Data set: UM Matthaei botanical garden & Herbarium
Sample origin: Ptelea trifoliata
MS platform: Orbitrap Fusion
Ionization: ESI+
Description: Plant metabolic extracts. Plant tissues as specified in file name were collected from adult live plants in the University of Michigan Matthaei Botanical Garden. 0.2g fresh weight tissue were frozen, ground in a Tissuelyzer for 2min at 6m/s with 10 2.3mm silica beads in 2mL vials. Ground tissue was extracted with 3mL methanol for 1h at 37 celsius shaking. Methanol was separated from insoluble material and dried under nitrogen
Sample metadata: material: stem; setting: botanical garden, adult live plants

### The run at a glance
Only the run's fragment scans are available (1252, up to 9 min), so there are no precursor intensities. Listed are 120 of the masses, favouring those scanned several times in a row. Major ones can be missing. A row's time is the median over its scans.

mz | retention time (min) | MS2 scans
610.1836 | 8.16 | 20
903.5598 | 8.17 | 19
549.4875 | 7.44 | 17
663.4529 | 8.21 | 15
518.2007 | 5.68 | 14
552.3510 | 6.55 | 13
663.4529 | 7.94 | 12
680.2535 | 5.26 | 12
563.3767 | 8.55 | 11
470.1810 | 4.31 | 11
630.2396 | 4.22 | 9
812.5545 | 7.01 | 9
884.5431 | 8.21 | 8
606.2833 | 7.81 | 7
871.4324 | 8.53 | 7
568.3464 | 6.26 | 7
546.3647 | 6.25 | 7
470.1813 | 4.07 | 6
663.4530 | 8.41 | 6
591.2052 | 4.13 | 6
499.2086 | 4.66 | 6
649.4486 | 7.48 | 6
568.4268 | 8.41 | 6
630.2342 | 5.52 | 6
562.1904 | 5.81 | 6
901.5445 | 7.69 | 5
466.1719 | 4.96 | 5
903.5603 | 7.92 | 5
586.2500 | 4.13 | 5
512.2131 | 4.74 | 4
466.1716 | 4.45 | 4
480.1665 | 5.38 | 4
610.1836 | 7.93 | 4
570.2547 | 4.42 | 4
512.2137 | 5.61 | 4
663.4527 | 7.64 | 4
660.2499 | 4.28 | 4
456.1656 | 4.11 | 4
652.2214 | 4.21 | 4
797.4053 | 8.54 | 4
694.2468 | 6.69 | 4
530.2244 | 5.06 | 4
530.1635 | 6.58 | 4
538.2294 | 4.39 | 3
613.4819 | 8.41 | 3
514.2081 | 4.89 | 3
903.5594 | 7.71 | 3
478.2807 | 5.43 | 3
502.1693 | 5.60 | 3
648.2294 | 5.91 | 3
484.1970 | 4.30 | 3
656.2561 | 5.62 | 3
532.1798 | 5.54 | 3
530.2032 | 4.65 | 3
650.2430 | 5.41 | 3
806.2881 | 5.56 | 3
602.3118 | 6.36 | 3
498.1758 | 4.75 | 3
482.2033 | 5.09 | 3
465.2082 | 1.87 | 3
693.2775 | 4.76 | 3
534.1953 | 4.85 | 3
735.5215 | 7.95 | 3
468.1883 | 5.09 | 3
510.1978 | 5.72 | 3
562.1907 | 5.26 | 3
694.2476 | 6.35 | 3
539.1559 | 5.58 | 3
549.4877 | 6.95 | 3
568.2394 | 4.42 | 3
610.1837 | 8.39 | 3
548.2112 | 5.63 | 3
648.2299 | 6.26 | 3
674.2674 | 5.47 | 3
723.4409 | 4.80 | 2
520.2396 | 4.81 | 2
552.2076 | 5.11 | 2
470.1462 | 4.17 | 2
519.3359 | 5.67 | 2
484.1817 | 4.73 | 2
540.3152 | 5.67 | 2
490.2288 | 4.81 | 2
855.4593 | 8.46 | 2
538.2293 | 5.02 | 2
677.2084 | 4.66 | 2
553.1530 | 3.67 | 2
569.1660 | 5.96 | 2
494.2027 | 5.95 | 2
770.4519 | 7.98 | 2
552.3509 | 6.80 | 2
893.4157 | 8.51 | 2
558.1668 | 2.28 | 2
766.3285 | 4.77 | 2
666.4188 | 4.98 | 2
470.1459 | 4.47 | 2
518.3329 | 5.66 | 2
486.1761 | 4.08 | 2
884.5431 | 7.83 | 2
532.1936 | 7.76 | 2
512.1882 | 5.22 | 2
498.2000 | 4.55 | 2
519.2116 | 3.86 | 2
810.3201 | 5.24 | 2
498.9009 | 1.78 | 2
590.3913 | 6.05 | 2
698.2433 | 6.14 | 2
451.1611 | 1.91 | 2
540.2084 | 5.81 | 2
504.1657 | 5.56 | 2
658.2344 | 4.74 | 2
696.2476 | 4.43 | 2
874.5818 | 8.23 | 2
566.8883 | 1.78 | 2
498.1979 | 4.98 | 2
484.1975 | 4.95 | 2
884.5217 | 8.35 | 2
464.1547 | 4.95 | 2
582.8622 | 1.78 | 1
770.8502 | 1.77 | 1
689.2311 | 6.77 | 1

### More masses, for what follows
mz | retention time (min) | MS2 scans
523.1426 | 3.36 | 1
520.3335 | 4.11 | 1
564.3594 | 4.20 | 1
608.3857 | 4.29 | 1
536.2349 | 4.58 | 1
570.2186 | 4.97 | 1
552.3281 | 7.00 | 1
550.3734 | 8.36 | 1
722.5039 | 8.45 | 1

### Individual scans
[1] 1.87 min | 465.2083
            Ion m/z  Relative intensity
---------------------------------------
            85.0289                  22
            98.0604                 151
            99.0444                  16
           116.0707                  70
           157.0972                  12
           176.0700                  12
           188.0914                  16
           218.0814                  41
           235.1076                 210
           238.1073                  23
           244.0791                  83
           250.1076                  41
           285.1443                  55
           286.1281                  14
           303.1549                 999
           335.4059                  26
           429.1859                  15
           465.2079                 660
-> Tentatively COC1=C(NC(CCC(N)=O)COC2OC(CO)C(O)C(O)C2O)CC(O)(CO)CC1=O or a related isomer (C19H32N2O11, [M+H]+).
Structure candidates for C19H32N2O11 [M+H]+, most likely first: COC1=C(NC(CCC(N)=O)COC2OC(CO)C(O)C(O)C2O)CC(O)(CO)CC1=O, p=0.26; COC1=C(NC(CCC(N)=O)COC2C(CO)OC(O)C(O)C2O)CC(O)(CO)CC1=O, p=0.13; other, p=0.61
Peak formulas, by exact mass: 465.2079 C19H33N2O11+ precursor; 303.1549 C13H23N2O6+; 285.1443 C13H21N2O5+; 250.1076 C13H16NO4+; 235.1076 C12H15N2O3+; 218.0814 C12H12NO3+; 116.0707 C5H10NO2+; 98.0604 C5H8NO+

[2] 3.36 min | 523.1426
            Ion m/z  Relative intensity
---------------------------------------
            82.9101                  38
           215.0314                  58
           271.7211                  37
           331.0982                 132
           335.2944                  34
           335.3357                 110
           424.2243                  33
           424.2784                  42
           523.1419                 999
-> Tentatively COc1cc2ccc(=O)oc2cc1OC1OC(COC2OC(C)C(O)C(O)C2O)C(O)C(O)C1O or a related isomer (C22H28O13, [M+Na]+).

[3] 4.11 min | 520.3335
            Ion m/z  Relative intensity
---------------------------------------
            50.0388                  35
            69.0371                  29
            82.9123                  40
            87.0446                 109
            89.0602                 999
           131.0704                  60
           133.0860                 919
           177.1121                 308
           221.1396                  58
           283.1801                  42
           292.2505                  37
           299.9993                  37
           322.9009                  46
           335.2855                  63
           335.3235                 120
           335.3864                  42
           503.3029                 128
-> C22H46O12, [M+NH4]+: undecaethylene glycol or an isomer (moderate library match). C(COCCO)OCCOCCOCCOCCOCCOCCOCCOCCOCCO.
Peak formulas, by exact mass: 221.1396 C10H21O5+; 177.1121 C8H17O4+; 133.0860 C6H13O3+; 131.0704 C6H11O3+; 89.0602 C4H9O2+; 87.0446 C4H7O2+

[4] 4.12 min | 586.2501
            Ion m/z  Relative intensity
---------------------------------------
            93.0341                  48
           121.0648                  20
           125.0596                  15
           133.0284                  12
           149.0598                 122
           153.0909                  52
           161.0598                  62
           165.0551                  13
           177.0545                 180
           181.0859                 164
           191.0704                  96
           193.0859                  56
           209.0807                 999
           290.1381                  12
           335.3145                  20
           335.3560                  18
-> Tentatively Citrusin B, COc1cc(C(O)C(CO)Oc2c(OC)cc(C=CCO)cc2OC)ccc1OC1OC(CO)C(O)C(O)C1O or a related isomer (C27H36O13, [M+NH4]+).
Structure candidates for C27H36O13 [M+NH4]+, most likely first: Citrusin B, COc1cc(C(O)C(CO)Oc2c(OC)cc(C=CCO)cc2OC)ccc1OC1OC(CO)C(O)C(O)C1O, p=0.30; Guaiacylglycerol beta-sinapyl ether 7-O-glucoside, COc1cc(C(OC2OC(CO)C(O)C(O)C2O)C(CO)Oc2c(OC)cc(C=CCO)cc2OC)ccc1O, p=0.11; COc1cc(C(O)C(CO)Oc2c(OC)cc(C=CCOC3OC(CO)C(O)C(O)C3O)cc2OC)ccc1O, p=0.03; other, p=0.56
Peak formulas, by exact mass: 209.0807 C11H13O4+; 193.0859 C11H13O3+; 191.0704 C11H11O3+; 181.0859 C10H13O3+; 177.0545 C10H9O3+; 161.0598 C10H9O2+; 153.0909 C9H13O2+; 149.0598 C9H9O2+; 93.0341 C6H5O+

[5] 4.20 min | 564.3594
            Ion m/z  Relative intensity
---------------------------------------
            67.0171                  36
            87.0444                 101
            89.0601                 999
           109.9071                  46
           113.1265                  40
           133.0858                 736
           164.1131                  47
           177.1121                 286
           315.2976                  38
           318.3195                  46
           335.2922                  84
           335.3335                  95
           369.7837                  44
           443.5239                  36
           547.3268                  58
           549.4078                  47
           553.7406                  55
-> dodecaethylene glycol, OCCOCCOCCOCCOCCOCCOCCOCCOCCOCCOCCOCCO; C24H50O13, [M+NH4]+. No standard was run. Likely class: Organooxygen compounds.
Structure candidates for C24H50O13 [M+NH4]+, most likely first: dodecaethylene glycol, OCCOCCOCCOCCOCCOCCOCCOCCOCCOCCOCCOCCO, p=0.94; other, p=0.06
Peak formulas, by exact mass: 177.1121 C8H17O4+ (*CCOCCOCCOCCO); 133.0858 C6H13O3+ (*CCOCCOCCO); 89.0601 C4H9O2+ (*CCOCCO); 87.0444 C4H7O2+

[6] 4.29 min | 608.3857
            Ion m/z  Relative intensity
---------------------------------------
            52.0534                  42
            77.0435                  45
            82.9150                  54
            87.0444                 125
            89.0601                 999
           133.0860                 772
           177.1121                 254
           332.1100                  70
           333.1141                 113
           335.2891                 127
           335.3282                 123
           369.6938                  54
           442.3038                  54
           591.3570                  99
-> HO-PEG13-OH, OCCOCCOCCOCCOCCOCCOCCOCCOCCOCCOCCOCCOCCO; C26H54O14, [M+NH4]+. No standard was run.
Structure candidates for C26H54O14 [M+NH4]+, most likely first: HO-PEG13-OH, OCCOCCOCCOCCOCCOCCOCCOCCOCCOCCOCCOCCOCCO, p=0.93; other, p=0.07
Peak formulas, by exact mass: 591.3570 C26H55O14+; 442.3038 C20H44NO9+; 177.1121 C8H17O4+ (*CCOCCOCCOCCO); 133.0860 C6H13O3+ (*CCOCCOCCO); 89.0601 C4H9O2+ (*CCOCCO); 87.0444 C4H7O2+

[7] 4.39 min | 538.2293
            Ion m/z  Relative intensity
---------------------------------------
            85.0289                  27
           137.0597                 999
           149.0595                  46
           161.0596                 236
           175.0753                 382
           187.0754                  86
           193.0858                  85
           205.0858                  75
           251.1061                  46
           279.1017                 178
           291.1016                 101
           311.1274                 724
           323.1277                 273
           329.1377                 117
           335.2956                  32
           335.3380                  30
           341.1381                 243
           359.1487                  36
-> Level 3: C26H32O11 | [M+NH4]+ | Dehydrodiconiferyl alcohol 4-O-beta-D-glucopyranoside or isomer | COc1cc(C2Oc3c(OC)cc(C=CCO)cc3C2CO)ccc1OC1OC(CO)C(O)C(O)C1O.
Peak formulas, by exact mass: 359.1487 C20H23O6+; 341.1381 C20H21O5+; 329.1377 C19H21O5+; 311.1274 C19H19O4+; 291.1016 C19H15O3+; 279.1017 C18H15O3+; 251.1061 C17H15O2+; 205.0858 C12H13O3+; 193.0858 C11H13O3+; 187.0754 C12H11O2+; 175.0753 C11H11O2+; 161.0596 C10H9O2+; 149.0595 C9H9O2+; 137.0597 C8H9O2+; 85.0289 C4H5O2+

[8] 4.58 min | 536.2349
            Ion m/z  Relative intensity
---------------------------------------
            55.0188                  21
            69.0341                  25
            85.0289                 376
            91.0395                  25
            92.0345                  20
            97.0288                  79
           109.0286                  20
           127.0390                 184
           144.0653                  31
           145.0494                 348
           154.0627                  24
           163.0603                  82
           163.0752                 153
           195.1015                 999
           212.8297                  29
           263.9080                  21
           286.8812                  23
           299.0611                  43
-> Tentatively C=CCc1cc(OC)c(OC2OC(COC3OC(CO)C(O)C(O)C3O)C(O)C(O)C2O)c(OC)c1 or a related isomer (C23H34O13, [M+NH4]+).
Structure candidates for C23H34O13 [M+NH4]+, most likely first: C=CCc1cc(OC)c(OC2OC(COC3OC(CO)C(O)C(O)C3O)C(O)C(O)C2O)c(OC)c1, p=0.23; other, p=0.77
Peak formulas, by exact mass: 299.0611 C9H15O11+; 195.1015 C11H15O3+; 163.0752 C10H11O2+; 163.0603 C6H11O5+; 145.0494 C6H9O4+; 127.0390 C6H7O3+; 97.0288 C5H5O2+; 85.0289 C4H5O2+

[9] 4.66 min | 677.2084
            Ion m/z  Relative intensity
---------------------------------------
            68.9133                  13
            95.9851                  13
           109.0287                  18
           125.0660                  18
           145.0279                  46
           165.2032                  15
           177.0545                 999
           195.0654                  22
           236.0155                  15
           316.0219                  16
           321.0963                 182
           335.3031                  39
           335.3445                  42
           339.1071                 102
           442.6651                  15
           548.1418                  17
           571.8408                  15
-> helonioside A, COc1cc(C=CC(=O)OCC2OC(CO)(OC3OC(CO)C(O)C(O)C3O)C(OC(=O)C=Cc3ccc(O)c(OC)c3)C2O)ccc1O or a close isomer (C32H38O17, [M+H-H2O]+).
Peak formulas, by exact mass: 339.1071 C16H19O8+; 321.0963 C16H17O7+; 177.0545 C10H9O3+; 145.0279 C9H5O2+

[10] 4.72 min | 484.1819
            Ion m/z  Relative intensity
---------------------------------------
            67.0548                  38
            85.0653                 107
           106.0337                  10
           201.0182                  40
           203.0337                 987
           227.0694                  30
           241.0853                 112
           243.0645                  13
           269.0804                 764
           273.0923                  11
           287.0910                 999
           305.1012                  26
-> Tentatively CC(C)(OC1OC(CO)C(O)C(O)C1O)C(O)COc1c2occc2cc2ccc(=O)oc12 or a related isomer (C22H26O11, [M+NH4]+).
Structure candidates for C22H26O11 [M+NH4]+, most likely first: CC(C)(OC1OC(CO)C(O)C(O)C1O)C(O)COc1c2occc2cc2ccc(=O)oc12, p=0.21; other, p=0.79
Peak formulas, by exact mass: 287.0910 C16H15O5+; 241.0853 C15H13O3+; 203.0337 C11H7O4+; 85.0653 C5H9O+

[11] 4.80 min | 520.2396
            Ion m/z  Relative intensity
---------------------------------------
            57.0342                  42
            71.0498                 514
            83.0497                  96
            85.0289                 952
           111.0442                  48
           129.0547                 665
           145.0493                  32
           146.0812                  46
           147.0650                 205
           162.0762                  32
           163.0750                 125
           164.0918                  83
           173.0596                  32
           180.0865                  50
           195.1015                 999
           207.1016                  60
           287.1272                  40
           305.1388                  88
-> Tentatively C=CCc1cc(OC)c(OC2OC(COC3OC(C)C(O)C(O)C3O)C(O)C(O)C2O)c(OC)c1 or a related isomer (C23H34O12, [M+NH4]+).
Structure candidates for C23H34O12 [M+NH4]+, most likely first: C=CCc1cc(OC)c(OC2OC(COC3OC(C)C(O)C(O)C3O)C(O)C(O)C2O)c(OC)c1, p=0.38; other, p=0.62
Peak formulas, by exact mass: 207.1016 C12H15O3+; 195.1015 C11H15O3+; 180.0865 C6H14NO5+; 164.0918 C6H14NO4+; 163.0750 C10H11O2+; 147.0650 C6H11O4+; 129.0547 C6H9O3+; 111.0442 C6H7O2+; 85.0289 C4H5O2+; 83.0497 C5H7O+; 71.0498 C4H7O+; 57.0342 C3H5O+

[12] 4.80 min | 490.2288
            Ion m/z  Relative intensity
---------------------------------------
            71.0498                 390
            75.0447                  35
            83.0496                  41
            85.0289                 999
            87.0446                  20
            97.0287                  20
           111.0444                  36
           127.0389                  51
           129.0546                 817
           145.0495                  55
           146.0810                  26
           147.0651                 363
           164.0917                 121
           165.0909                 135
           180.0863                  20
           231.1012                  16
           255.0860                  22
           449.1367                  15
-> Tentatively Eugenol rutinoside, C=CCc1ccc(OC2OC(COC3OC(C)C(O)C(O)C3O)C(O)C(O)C2O)c(OC)c1 or a related isomer (C22H32O11, [M+NH4]+).
Structure candidates for C22H32O11 [M+NH4]+, most likely first: Eugenol rutinoside, C=CCc1ccc(OC2OC(COC3OC(C)C(O)C(O)C3O)C(O)C(O)C2O)c(OC)c1, p=0.35; other, p=0.65
Peak formulas, by exact mass: 165.0909 C10H13O2+; 164.0917 C6H14NO4+; 147.0651 C6H11O4+; 145.0495 C6H9O4+; 129.0546 C6H9O3+; 127.0389 C6H7O3+; 85.0289 C4H5O2+; 83.0496 C5H7O+; 71.0498 C4H7O+

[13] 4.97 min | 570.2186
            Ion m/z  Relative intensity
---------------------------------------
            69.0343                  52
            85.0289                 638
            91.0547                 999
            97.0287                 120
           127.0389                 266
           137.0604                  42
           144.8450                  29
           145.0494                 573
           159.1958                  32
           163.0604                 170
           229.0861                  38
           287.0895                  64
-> Tentatively O=C(OCc1ccccc1)c1ccccc1OC1OC(COC2OC(CO)C(O)C(O)C2O)C(O)C(O)C1O or a related isomer (C26H32O13, [M+NH4]+).
Structure candidates for C26H32O13 [M+NH4]+, most likely first: O=C(OCc1ccccc1)c1ccccc1OC1OC(COC2OC(CO)C(O)C(O)C2O)C(O)C(O)C1O, p=0.18; other, p=0.82
Peak formulas, by exact mass: 163.0604 C6H11O5+; 145.0494 C6H9O4+; 137.0604 C8H9O2+; 127.0389 C6H7O3+; 97.0287 C5H5O2+; 91.0547 C7H7+; 85.0289 C4H5O2+; 69.0343 C4H5O+

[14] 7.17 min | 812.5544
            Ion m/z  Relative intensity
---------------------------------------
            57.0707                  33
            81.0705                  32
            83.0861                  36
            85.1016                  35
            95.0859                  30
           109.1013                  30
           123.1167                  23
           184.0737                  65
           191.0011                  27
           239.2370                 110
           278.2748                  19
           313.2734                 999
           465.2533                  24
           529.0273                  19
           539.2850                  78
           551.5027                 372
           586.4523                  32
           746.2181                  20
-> Level 3: SQDG 16:0_16:0 | C41H78O12S | [M+NH4]+. Branching and the place of the chain on the backbone are not determined.
Peak formulas, by exact mass: 551.5027 C35H67O4+; 313.2734 C19H37O3+; 239.2370 C16H31O+

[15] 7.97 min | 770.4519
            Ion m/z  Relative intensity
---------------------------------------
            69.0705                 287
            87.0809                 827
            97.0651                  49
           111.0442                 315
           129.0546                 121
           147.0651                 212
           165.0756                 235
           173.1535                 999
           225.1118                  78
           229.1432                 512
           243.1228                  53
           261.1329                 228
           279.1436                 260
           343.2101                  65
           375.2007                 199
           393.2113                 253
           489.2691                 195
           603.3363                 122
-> Neutral formula C36H64O16 ([M+NH4]+); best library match Hormonemate, SMILES CCC(C)C(O)C(=O)OC(C(=O)OC(C(=O)OC(C(=O)OC(C(=O)OCC(O)C(O)C(O)C(O)CO)C(C)CC)C(C)CC)C(C)CC)C(C)CC.
Peak formulas, by exact mass: 489.2691 C24H41O10+; 393.2113 C18H33O9+; 375.2007 C18H31O8+; 343.2101 C18H31O6+ (*C(=O)C(OC(=O)C(OC(=O)C(O)C(C)CC)C(C)CC)C(C)CC); 279.1436 C12H23O7+ (*C(C(=O)OCC(O)C(O)C(O)C(O)CO)C(C)CC); 261.1329 C12H21O6+; 243.1228 C12H19O5+; 229.1432 C12H21O4+ (*C(=O)C(OC(=O)C(O)C(C)CC)C(C)CC); 173.1535 C10H21O2+; 165.0756 C6H13O5+ (*CC(O)C(O)C(O)C(O)CO); 147.0651 C6H11O4+; 129.0546 C6H9O3+; 111.0442 C6H7O2+; 97.0651 C6H9O+; 87.0809 C5H11O+ (*C(O)C(C)CC); 69.0705 C5H9+

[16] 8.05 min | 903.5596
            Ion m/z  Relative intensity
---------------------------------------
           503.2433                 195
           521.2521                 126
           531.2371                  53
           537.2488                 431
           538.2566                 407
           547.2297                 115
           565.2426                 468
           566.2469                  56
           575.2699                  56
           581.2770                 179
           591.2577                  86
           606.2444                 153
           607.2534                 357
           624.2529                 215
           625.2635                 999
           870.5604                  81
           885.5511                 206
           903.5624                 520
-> Tentatively C=Cc1c(C)c2cc3nc(c4c5nc(cc6[nH]c(cc1[nH]2)c(C)c6CC)C(C)=C5C(=O)OC4(O)C(=O)OC)C(CCC(=O)OCC=C(C)CCCC(C)CCCC(C)CCCC(C)C)C3C or a related isomer (C55H74N4O7, [M+H]+).
Peak formulas, by exact mass: 903.5624 C55H75N4O7+ precursor; 885.5511 C55H73N4O6+; 625.2635 C35H37N4O7+; 607.2534 C35H35N4O6+; 591.2577 C35H35N4O5+; 581.2770 C34H37N4O5+; 565.2426 C33H33N4O5+; 547.2297 C30H33N3O7+•; 537.2488 C32H33N4O4+; 521.2521 C31H37O7+

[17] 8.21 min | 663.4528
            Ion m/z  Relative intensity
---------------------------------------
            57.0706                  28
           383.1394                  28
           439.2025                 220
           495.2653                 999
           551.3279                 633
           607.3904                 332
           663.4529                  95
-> C42H63O4P, seen as [M+H]+. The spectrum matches Tris(2,4-di-tert-butylphenyl)phosphate, CC(C)(C)c1ccc(OP(=O)(Oc2ccc(C(C)(C)C)cc2C(C)(C)C)Oc2ccc(C(C)(C)C)cc2C(C)(C)C)c(C(C)(C)C)c1 (MSI level 2).
Peak formulas, by exact mass: 663.4529 C42H64O4P+ precursor; 607.3904 C38H56O4P+; 551.3279 C34H48O4P+; 495.2653 C30H40O4P+; 439.2025 C26H32O4P+; 383.1394 C22H24O4P+

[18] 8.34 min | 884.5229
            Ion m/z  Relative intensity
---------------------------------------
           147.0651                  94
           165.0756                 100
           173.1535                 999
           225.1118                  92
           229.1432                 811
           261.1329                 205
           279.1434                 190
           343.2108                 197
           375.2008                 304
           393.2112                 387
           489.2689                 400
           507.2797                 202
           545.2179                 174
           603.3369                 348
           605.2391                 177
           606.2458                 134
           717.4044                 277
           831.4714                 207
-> Tentatively CCC(C)C(O)C(=O)OC(C(=O)OC(C(=O)OCC(O)C(O)C(O)C(O)COC(=O)C(OC(=O)C(OC(=O)C(O)C(C)CC)C(C)CC)C(C)CC)C(C)CC)C(C)CC or a related isomer (C42H74O18, [M+NH4]+).
Structure candidates for C42H74O18 [M+NH4]+, most likely first: CCC(C)C(O)C(=O)OC(C(=O)OC(C(=O)OCC(O)C(O)C(O)C(O)COC(=O)C(OC(=O)C(OC(=O)C(O)C(C)CC)C(C)CC)C(C)CC)C(C)CC)C(C)CC, p=0.15; CCC(C)C(O)C(=O)OC(C(=O)OC(C(=O)OC(C(=O)OC(C(=O)OC(C(=O)OCC(O)C(O)C(O)C(O)CO)C(C)CC)C(C)CC)C(C)CC)C(C)CC)C(C)CC (in silico), p=0.05; other, p=0.80
Peak formulas, by exact mass: 831.4714 C42H71O16+; 603.3369 C30H51O12+; 507.2797 C24H43O11+; 489.2689 C24H41O10+; 393.2112 C18H33O9+; 375.2008 C18H31O8+; 343.2108 C18H31O6+; 279.1434 C12H23O7+; 261.1329 C12H21O6+; 229.1432 C12H21O4+; 225.1118 C12H17O4+; 173.1535 C10H21O2+; 165.0756 C6H13O5+; 147.0651 C6H11O4+

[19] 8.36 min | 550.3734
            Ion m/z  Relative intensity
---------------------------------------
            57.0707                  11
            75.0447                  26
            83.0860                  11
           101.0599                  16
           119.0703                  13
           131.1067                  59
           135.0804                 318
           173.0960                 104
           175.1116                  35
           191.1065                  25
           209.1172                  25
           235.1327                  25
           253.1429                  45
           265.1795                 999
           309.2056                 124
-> [M+NH4]+ of C31H48O7; best candidate, uncertain: CCCCOCCOCC(O)COc1ccc(C(C)(C)c2ccc(OCC(O)COCCCC)cc2)cc1.
Structure candidates for C31H48O7 [M+NH4]+, most likely first: CCCCOCCOCC(O)COc1ccc(C(C)(C)c2ccc(OCC(O)COCCCC)cc2)cc1, p=0.65; CC(C)COCCOCC(O)COc1ccc(C(C)(C)c2ccc(OCC(O)COCC(C)C)cc2)cc1 (in silico), p=0.03; other, p=0.32
Peak formulas, by exact mass: 309.2056 C18H29O4+; 265.1795 C16H25O3+; 253.1429 C14H21O4+; 173.0960 C12H13O+; 135.0804 C9H11O+; 131.1067 C7H15O2+

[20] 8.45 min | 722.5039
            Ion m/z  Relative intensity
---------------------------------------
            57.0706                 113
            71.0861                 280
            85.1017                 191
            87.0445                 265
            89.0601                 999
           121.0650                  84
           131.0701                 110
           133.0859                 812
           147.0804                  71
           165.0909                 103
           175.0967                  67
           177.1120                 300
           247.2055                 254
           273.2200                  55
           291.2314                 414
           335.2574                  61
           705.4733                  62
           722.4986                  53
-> Tentatively CCCCCCCCCc1ccc(OCCOCCOCCOCCOCCOCCOCCOCCOCCOCCOCCO)cc1 or a related isomer (C37H68O12, [M+NH4]+).
Structure candidates for C37H68O12 [M+NH4]+, most likely first: CCCCCCCCCc1ccc(OCCOCCOCCOCCOCCOCCOCCOCCOCCOCCOCCO)cc1, p=0.37; CCCCCCC(C)(C)c1ccc(OCCOCCOCCOCCOCCOCCOCCOCCOCCOCCOCCO)cc1, p=0.11; CCC(C)CCC(CC)c1ccc(OCCOCCOCCOCCOCCOCCOCCOCCOCCOCCOCCO)cc1, p=0.06; other, p=0.46
Peak formulas, by exact mass: 722.4986 C37H72NO12+ precursor; 335.2574 C21H35O3+; 291.2314 C19H31O2+; 247.2055 C17H27O+; 177.1120 C8H17O4+; 175.0967 C8H15O4+; 165.0909 C10H13O2+; 147.0804 C10H11O+; 133.0859 C6H13O3+; 131.0701 C6H11O3+; 121.0650 C8H9O+; 89.0601 C4H9O2+; 87.0445 C4H7O2+; 85.1017 C6H13+; 71.0861 C5H11+; 57.0706 C4H9+

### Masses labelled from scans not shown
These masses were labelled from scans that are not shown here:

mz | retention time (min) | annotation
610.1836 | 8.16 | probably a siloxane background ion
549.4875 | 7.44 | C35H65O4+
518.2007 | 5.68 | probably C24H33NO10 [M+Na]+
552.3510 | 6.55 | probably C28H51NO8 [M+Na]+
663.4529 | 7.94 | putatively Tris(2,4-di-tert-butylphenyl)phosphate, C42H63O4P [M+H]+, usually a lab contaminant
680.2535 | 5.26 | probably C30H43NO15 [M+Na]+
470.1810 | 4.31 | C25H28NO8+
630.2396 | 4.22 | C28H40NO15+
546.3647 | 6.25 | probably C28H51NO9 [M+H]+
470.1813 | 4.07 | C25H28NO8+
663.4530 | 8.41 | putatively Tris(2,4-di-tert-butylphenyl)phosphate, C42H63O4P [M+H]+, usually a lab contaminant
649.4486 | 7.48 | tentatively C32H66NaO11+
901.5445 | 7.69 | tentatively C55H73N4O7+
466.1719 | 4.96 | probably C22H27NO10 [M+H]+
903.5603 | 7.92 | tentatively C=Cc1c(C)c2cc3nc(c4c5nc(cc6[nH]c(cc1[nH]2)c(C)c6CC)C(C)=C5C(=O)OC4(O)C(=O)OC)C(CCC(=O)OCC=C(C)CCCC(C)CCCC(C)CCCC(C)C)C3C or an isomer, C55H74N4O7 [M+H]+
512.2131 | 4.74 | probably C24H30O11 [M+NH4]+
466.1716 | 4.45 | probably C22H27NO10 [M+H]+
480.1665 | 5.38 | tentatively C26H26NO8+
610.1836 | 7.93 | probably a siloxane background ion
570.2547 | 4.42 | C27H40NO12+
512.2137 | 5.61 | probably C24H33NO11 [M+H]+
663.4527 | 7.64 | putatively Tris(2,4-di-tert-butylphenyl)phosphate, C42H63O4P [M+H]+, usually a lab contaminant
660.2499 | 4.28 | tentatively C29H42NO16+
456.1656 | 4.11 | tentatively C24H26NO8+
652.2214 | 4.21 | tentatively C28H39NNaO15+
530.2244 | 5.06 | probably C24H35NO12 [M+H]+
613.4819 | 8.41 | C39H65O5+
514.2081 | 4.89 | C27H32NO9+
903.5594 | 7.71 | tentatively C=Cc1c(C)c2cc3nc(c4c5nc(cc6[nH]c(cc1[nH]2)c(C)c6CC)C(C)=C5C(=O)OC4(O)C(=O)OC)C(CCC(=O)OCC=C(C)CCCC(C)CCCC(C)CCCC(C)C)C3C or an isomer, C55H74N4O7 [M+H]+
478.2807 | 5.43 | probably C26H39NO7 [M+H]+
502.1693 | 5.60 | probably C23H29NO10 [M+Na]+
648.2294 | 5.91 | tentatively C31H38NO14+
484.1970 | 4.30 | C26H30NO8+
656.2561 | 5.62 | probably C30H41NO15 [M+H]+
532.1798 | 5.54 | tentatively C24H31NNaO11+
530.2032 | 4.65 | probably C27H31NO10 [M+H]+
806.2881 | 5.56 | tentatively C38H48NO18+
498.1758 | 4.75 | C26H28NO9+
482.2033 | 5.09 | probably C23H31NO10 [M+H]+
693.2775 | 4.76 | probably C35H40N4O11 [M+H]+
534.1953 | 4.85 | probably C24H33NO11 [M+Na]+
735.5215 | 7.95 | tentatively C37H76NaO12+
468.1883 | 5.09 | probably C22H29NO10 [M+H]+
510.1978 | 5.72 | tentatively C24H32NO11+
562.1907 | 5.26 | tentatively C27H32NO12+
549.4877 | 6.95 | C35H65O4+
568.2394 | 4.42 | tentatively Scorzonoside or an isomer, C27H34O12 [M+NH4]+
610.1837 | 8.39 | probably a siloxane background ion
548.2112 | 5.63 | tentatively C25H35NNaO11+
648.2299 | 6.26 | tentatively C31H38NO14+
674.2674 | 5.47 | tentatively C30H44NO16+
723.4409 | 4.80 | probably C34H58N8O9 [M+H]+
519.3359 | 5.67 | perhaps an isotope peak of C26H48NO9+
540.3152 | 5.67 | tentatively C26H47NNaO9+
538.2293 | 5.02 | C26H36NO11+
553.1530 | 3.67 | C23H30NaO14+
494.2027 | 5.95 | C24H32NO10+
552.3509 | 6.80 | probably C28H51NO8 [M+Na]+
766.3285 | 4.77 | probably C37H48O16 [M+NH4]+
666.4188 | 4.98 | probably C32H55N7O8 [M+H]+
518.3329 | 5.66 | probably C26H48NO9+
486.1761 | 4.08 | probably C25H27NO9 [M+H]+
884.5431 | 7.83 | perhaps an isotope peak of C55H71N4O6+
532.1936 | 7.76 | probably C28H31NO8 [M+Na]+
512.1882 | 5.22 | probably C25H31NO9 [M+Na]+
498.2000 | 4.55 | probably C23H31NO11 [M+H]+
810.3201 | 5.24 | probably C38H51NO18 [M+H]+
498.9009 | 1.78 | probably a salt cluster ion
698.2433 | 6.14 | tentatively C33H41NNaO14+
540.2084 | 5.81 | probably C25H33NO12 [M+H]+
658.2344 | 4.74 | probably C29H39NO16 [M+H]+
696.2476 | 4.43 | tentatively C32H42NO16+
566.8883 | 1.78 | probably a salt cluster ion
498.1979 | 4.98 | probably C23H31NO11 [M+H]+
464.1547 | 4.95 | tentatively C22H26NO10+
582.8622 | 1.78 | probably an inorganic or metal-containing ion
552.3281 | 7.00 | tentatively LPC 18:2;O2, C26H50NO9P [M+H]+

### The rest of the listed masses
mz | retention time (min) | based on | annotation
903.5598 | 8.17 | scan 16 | tentatively C=Cc1c(C)c2cc3nc(c4c5nc(cc6[nH]c(cc1[nH]2)c(C)c6CC)C(C)=C5C(=O)OC4(O)C(=O)OC)C(CCC(=O)OCC=C(C)CCCC(C)CCCC(C)CCCC(C)C)C3C or an isomer, C55H74N4O7 [M+H]+
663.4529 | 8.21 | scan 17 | putatively Tris(2,4-di-tert-butylphenyl)phosphate, C42H63O4P [M+H]+, usually a lab contaminant
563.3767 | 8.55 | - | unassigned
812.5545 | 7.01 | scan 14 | SQDG 16:0_16:0, C41H78O12S [M+NH4]+
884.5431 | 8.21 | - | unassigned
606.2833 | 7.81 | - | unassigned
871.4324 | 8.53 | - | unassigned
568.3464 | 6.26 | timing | probably [M+Na]+ of the molecule that gives 546.3647 (C28H51NO9)
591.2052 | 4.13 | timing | probably [M+Na]+ of the molecule that gives 586.2500 (tentatively Citrusin B or an isomer)
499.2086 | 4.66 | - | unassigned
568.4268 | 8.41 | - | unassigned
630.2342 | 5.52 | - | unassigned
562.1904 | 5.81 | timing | probably [M+Na]+ of the molecule that gives 540.2084 (C25H33NO12)
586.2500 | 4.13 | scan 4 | tentatively Citrusin B or an isomer, C27H36O13 [M+NH4]+
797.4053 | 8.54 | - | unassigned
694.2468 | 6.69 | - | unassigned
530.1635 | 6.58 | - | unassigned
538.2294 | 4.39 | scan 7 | tentatively Dehydrodiconiferyl alcohol 4-O-beta-D-glucopyranoside or an isomer, C26H32O11 [M+NH4]+
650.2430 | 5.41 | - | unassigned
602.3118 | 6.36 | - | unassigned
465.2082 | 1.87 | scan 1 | tentatively COC1=C(NC(CCC(N)=O)COC2OC(CO)C(O)C(O)C2O)CC(O)(CO)CC1=O or an isomer, C19H32N2O11 [M+H]+
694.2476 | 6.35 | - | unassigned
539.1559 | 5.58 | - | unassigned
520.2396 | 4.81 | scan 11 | tentatively C=CCc1cc(OC)c(OC2OC(COC3OC(C)C(O)C(O)C3O)C(O)C(O)C2O)c(OC)c1 or an isomer, C23H34O12 [M+NH4]+
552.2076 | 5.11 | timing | probably [M+Na]+ of the molecule that gives 530.2244 (C24H35NO12)
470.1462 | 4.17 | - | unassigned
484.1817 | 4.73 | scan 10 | tentatively CC(C)(OC1OC(CO)C(O)C(O)C1O)C(O)COc1c2occc2cc2ccc(=O)oc12 or an isomer, C22H26O11 [M+NH4]+
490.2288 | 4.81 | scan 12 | tentatively Eugenol rutinoside or an isomer, C22H32O11 [M+NH4]+
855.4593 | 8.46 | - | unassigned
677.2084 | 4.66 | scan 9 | helonioside A or an isomer, C32H38O17 [M+H-H2O]+
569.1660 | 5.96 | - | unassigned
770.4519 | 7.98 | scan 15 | putatively Hormonemate, C36H64O16 [M+NH4]+
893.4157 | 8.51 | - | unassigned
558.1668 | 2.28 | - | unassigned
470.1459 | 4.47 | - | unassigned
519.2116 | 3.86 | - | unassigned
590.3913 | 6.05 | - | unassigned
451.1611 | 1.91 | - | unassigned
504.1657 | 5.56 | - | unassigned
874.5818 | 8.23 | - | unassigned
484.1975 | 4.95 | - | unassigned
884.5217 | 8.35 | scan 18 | tentatively CCC(C)C(O)C(=O)OC(C(=O)OC(C(=O)OCC(O)C(O)C(O)C(O)COC(=O)C(OC(=O)C(OC(=O)C(O)C(C)CC)C(C)CC)C(C)CC)C(C)CC)C(C)CC or an isomer, C42H74O18 [M+NH4]+
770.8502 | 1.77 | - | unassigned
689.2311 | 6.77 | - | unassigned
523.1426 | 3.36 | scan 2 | tentatively COc1cc2ccc(=O)oc2cc1OC1OC(COC2OC(C)C(O)C(O)C2O)C(O)C(O)C1O or an isomer, C22H28O13 [M+Na]+
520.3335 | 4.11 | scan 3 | tentatively undecaethylene glycol or an isomer, C22H46O12 [M+NH4]+, usually a lab contaminant
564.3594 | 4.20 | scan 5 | dodecaethylene glycol, C24H50O13 [M+NH4]+, usually a lab contaminant
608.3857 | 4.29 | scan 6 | HO-PEG13-OH, C26H54O14 [M+NH4]+, usually a lab contaminant
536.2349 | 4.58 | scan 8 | tentatively C=CCc1cc(OC)c(OC2OC(COC3OC(CO)C(O)C(O)C3O)C(O)C(O)C2O)c(OC)c1 or an isomer, C23H34O13 [M+NH4]+
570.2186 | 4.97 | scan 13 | tentatively O=C(OCc1ccccc1)c1ccccc1OC1OC(COC2OC(CO)C(O)C(O)C2O)C(O)C(O)C1O or an isomer, C26H32O13 [M+NH4]+
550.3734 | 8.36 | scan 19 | tentatively CCCCOCCOCC(O)COc1ccc(C(C)(C)c2ccc(OCC(O)COCCCC)cc2)cc1, C31H48O7 [M+NH4]+, usually a lab contaminant
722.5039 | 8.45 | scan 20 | tentatively CCCCCCCCCc1ccc(OCCOCCOCCOCCOCCOCCOCCOCCOCCOCCOCCO)cc1 or an isomer, C37H68O12 [M+NH4]+, usually a lab contaminant

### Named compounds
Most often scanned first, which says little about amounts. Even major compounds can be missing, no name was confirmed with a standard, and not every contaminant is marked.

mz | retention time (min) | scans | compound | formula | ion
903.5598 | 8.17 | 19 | tentatively C=Cc1c(C)c2cc3nc(c4c5nc(cc6[nH]c(cc1[nH]2)c(C)c6CC)C(C)=C5C(=O)OC4(O)C(=O)OC)C(CCC(=O)OCC=C(C)CCCC(C)CCCC(C)CCCC(C)C)C3C or an isomer | C55H74N4O7 | [M+H]+
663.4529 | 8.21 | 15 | putatively Tris(2,4-di-tert-butylphenyl)phosphate, usually a lab contaminant | C42H63O4P | [M+H]+
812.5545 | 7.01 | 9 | SQDG 16:0_16:0 | C41H78O12S | [M+NH4]+
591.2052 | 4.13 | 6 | tentatively Citrusin B or an isomer | C27H36O13 | probably [M+Na]+
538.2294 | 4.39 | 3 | tentatively Dehydrodiconiferyl alcohol 4-O-beta-D-glucopyranoside or an isomer | C26H32O11 | [M+NH4]+
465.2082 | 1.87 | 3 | tentatively COC1=C(NC(CCC(N)=O)COC2OC(CO)C(O)C(O)C2O)CC(O)(CO)CC1=O or an isomer | C19H32N2O11 | [M+H]+
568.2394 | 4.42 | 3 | tentatively Scorzonoside or an isomer | C27H34O12 | [M+NH4]+
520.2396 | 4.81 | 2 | tentatively C=CCc1cc(OC)c(OC2OC(COC3OC(C)C(O)C(O)C3O)C(O)C(O)C2O)c(OC)c1 or an isomer | C23H34O12 | [M+NH4]+
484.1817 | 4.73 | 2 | tentatively CC(C)(OC1OC(CO)C(O)C(O)C1O)C(O)COc1c2occc2cc2ccc(=O)oc12 or an isomer | C22H26O11 | [M+NH4]+
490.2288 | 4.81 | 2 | tentatively Eugenol rutinoside or an isomer | C22H32O11 | [M+NH4]+
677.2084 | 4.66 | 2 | helonioside A or an isomer | C32H38O17 | [M+H-H2O]+
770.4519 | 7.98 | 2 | putatively Hormonemate | C36H64O16 | [M+NH4]+
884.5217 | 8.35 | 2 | tentatively CCC(C)C(O)C(=O)OC(C(=O)OC(C(=O)OCC(O)C(O)C(O)C(O)COC(=O)C(OC(=O)C(OC(=O)C(O)C(C)CC)C(C)CC)C(C)CC)C(C)CC)C(C)CC or an isomer | C42H74O18 | [M+NH4]+
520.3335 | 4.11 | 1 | tentatively undecaethylene glycol or an isomer, usually a lab contaminant | C22H46O12 | [M+NH4]+
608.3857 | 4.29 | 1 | HO-PEG13-OH, usually a lab contaminant | C26H54O14 | [M+NH4]+
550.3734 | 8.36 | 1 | tentatively CCCCOCCOCC(O)COc1ccc(C(C)(C)c2ccc(OCC(O)COCCCC)cc2)cc1, usually a lab contaminant | C31H48O7 | [M+NH4]+
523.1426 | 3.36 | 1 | tentatively COc1cc2ccc(=O)oc2cc1OC1OC(COC2OC(C)C(O)C(O)C2O)C(O)C(O)C1O or an isomer | C22H28O13 | [M+Na]+
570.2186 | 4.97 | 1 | tentatively O=C(OCc1ccccc1)c1ccccc1OC1OC(COC2OC(CO)C(O)C(O)C2O)C(O)C(O)C1O or an isomer | C26H32O13 | [M+NH4]+
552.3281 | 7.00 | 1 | tentatively LPC 18:2;O2 | C26H50NO9P | [M+H]+
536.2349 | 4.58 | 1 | tentatively C=CCc1cc(OC)c(OC2OC(COC3OC(CO)C(O)C(O)C3O)C(O)C(O)C2O)c(OC)c1 or an isomer | C23H34O13 | [M+NH4]+
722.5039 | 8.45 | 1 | tentatively CCCCCCCCCc1ccc(OCCOCCOCCOCCOCCOCCOCCOCCOCCOCCOCCO)cc1 or an isomer, usually a lab contaminant | C37H68O12 | [M+NH4]+
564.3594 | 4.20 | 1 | dodecaethylene glycol, usually a lab contaminant | C24H50O13 | [M+NH4]+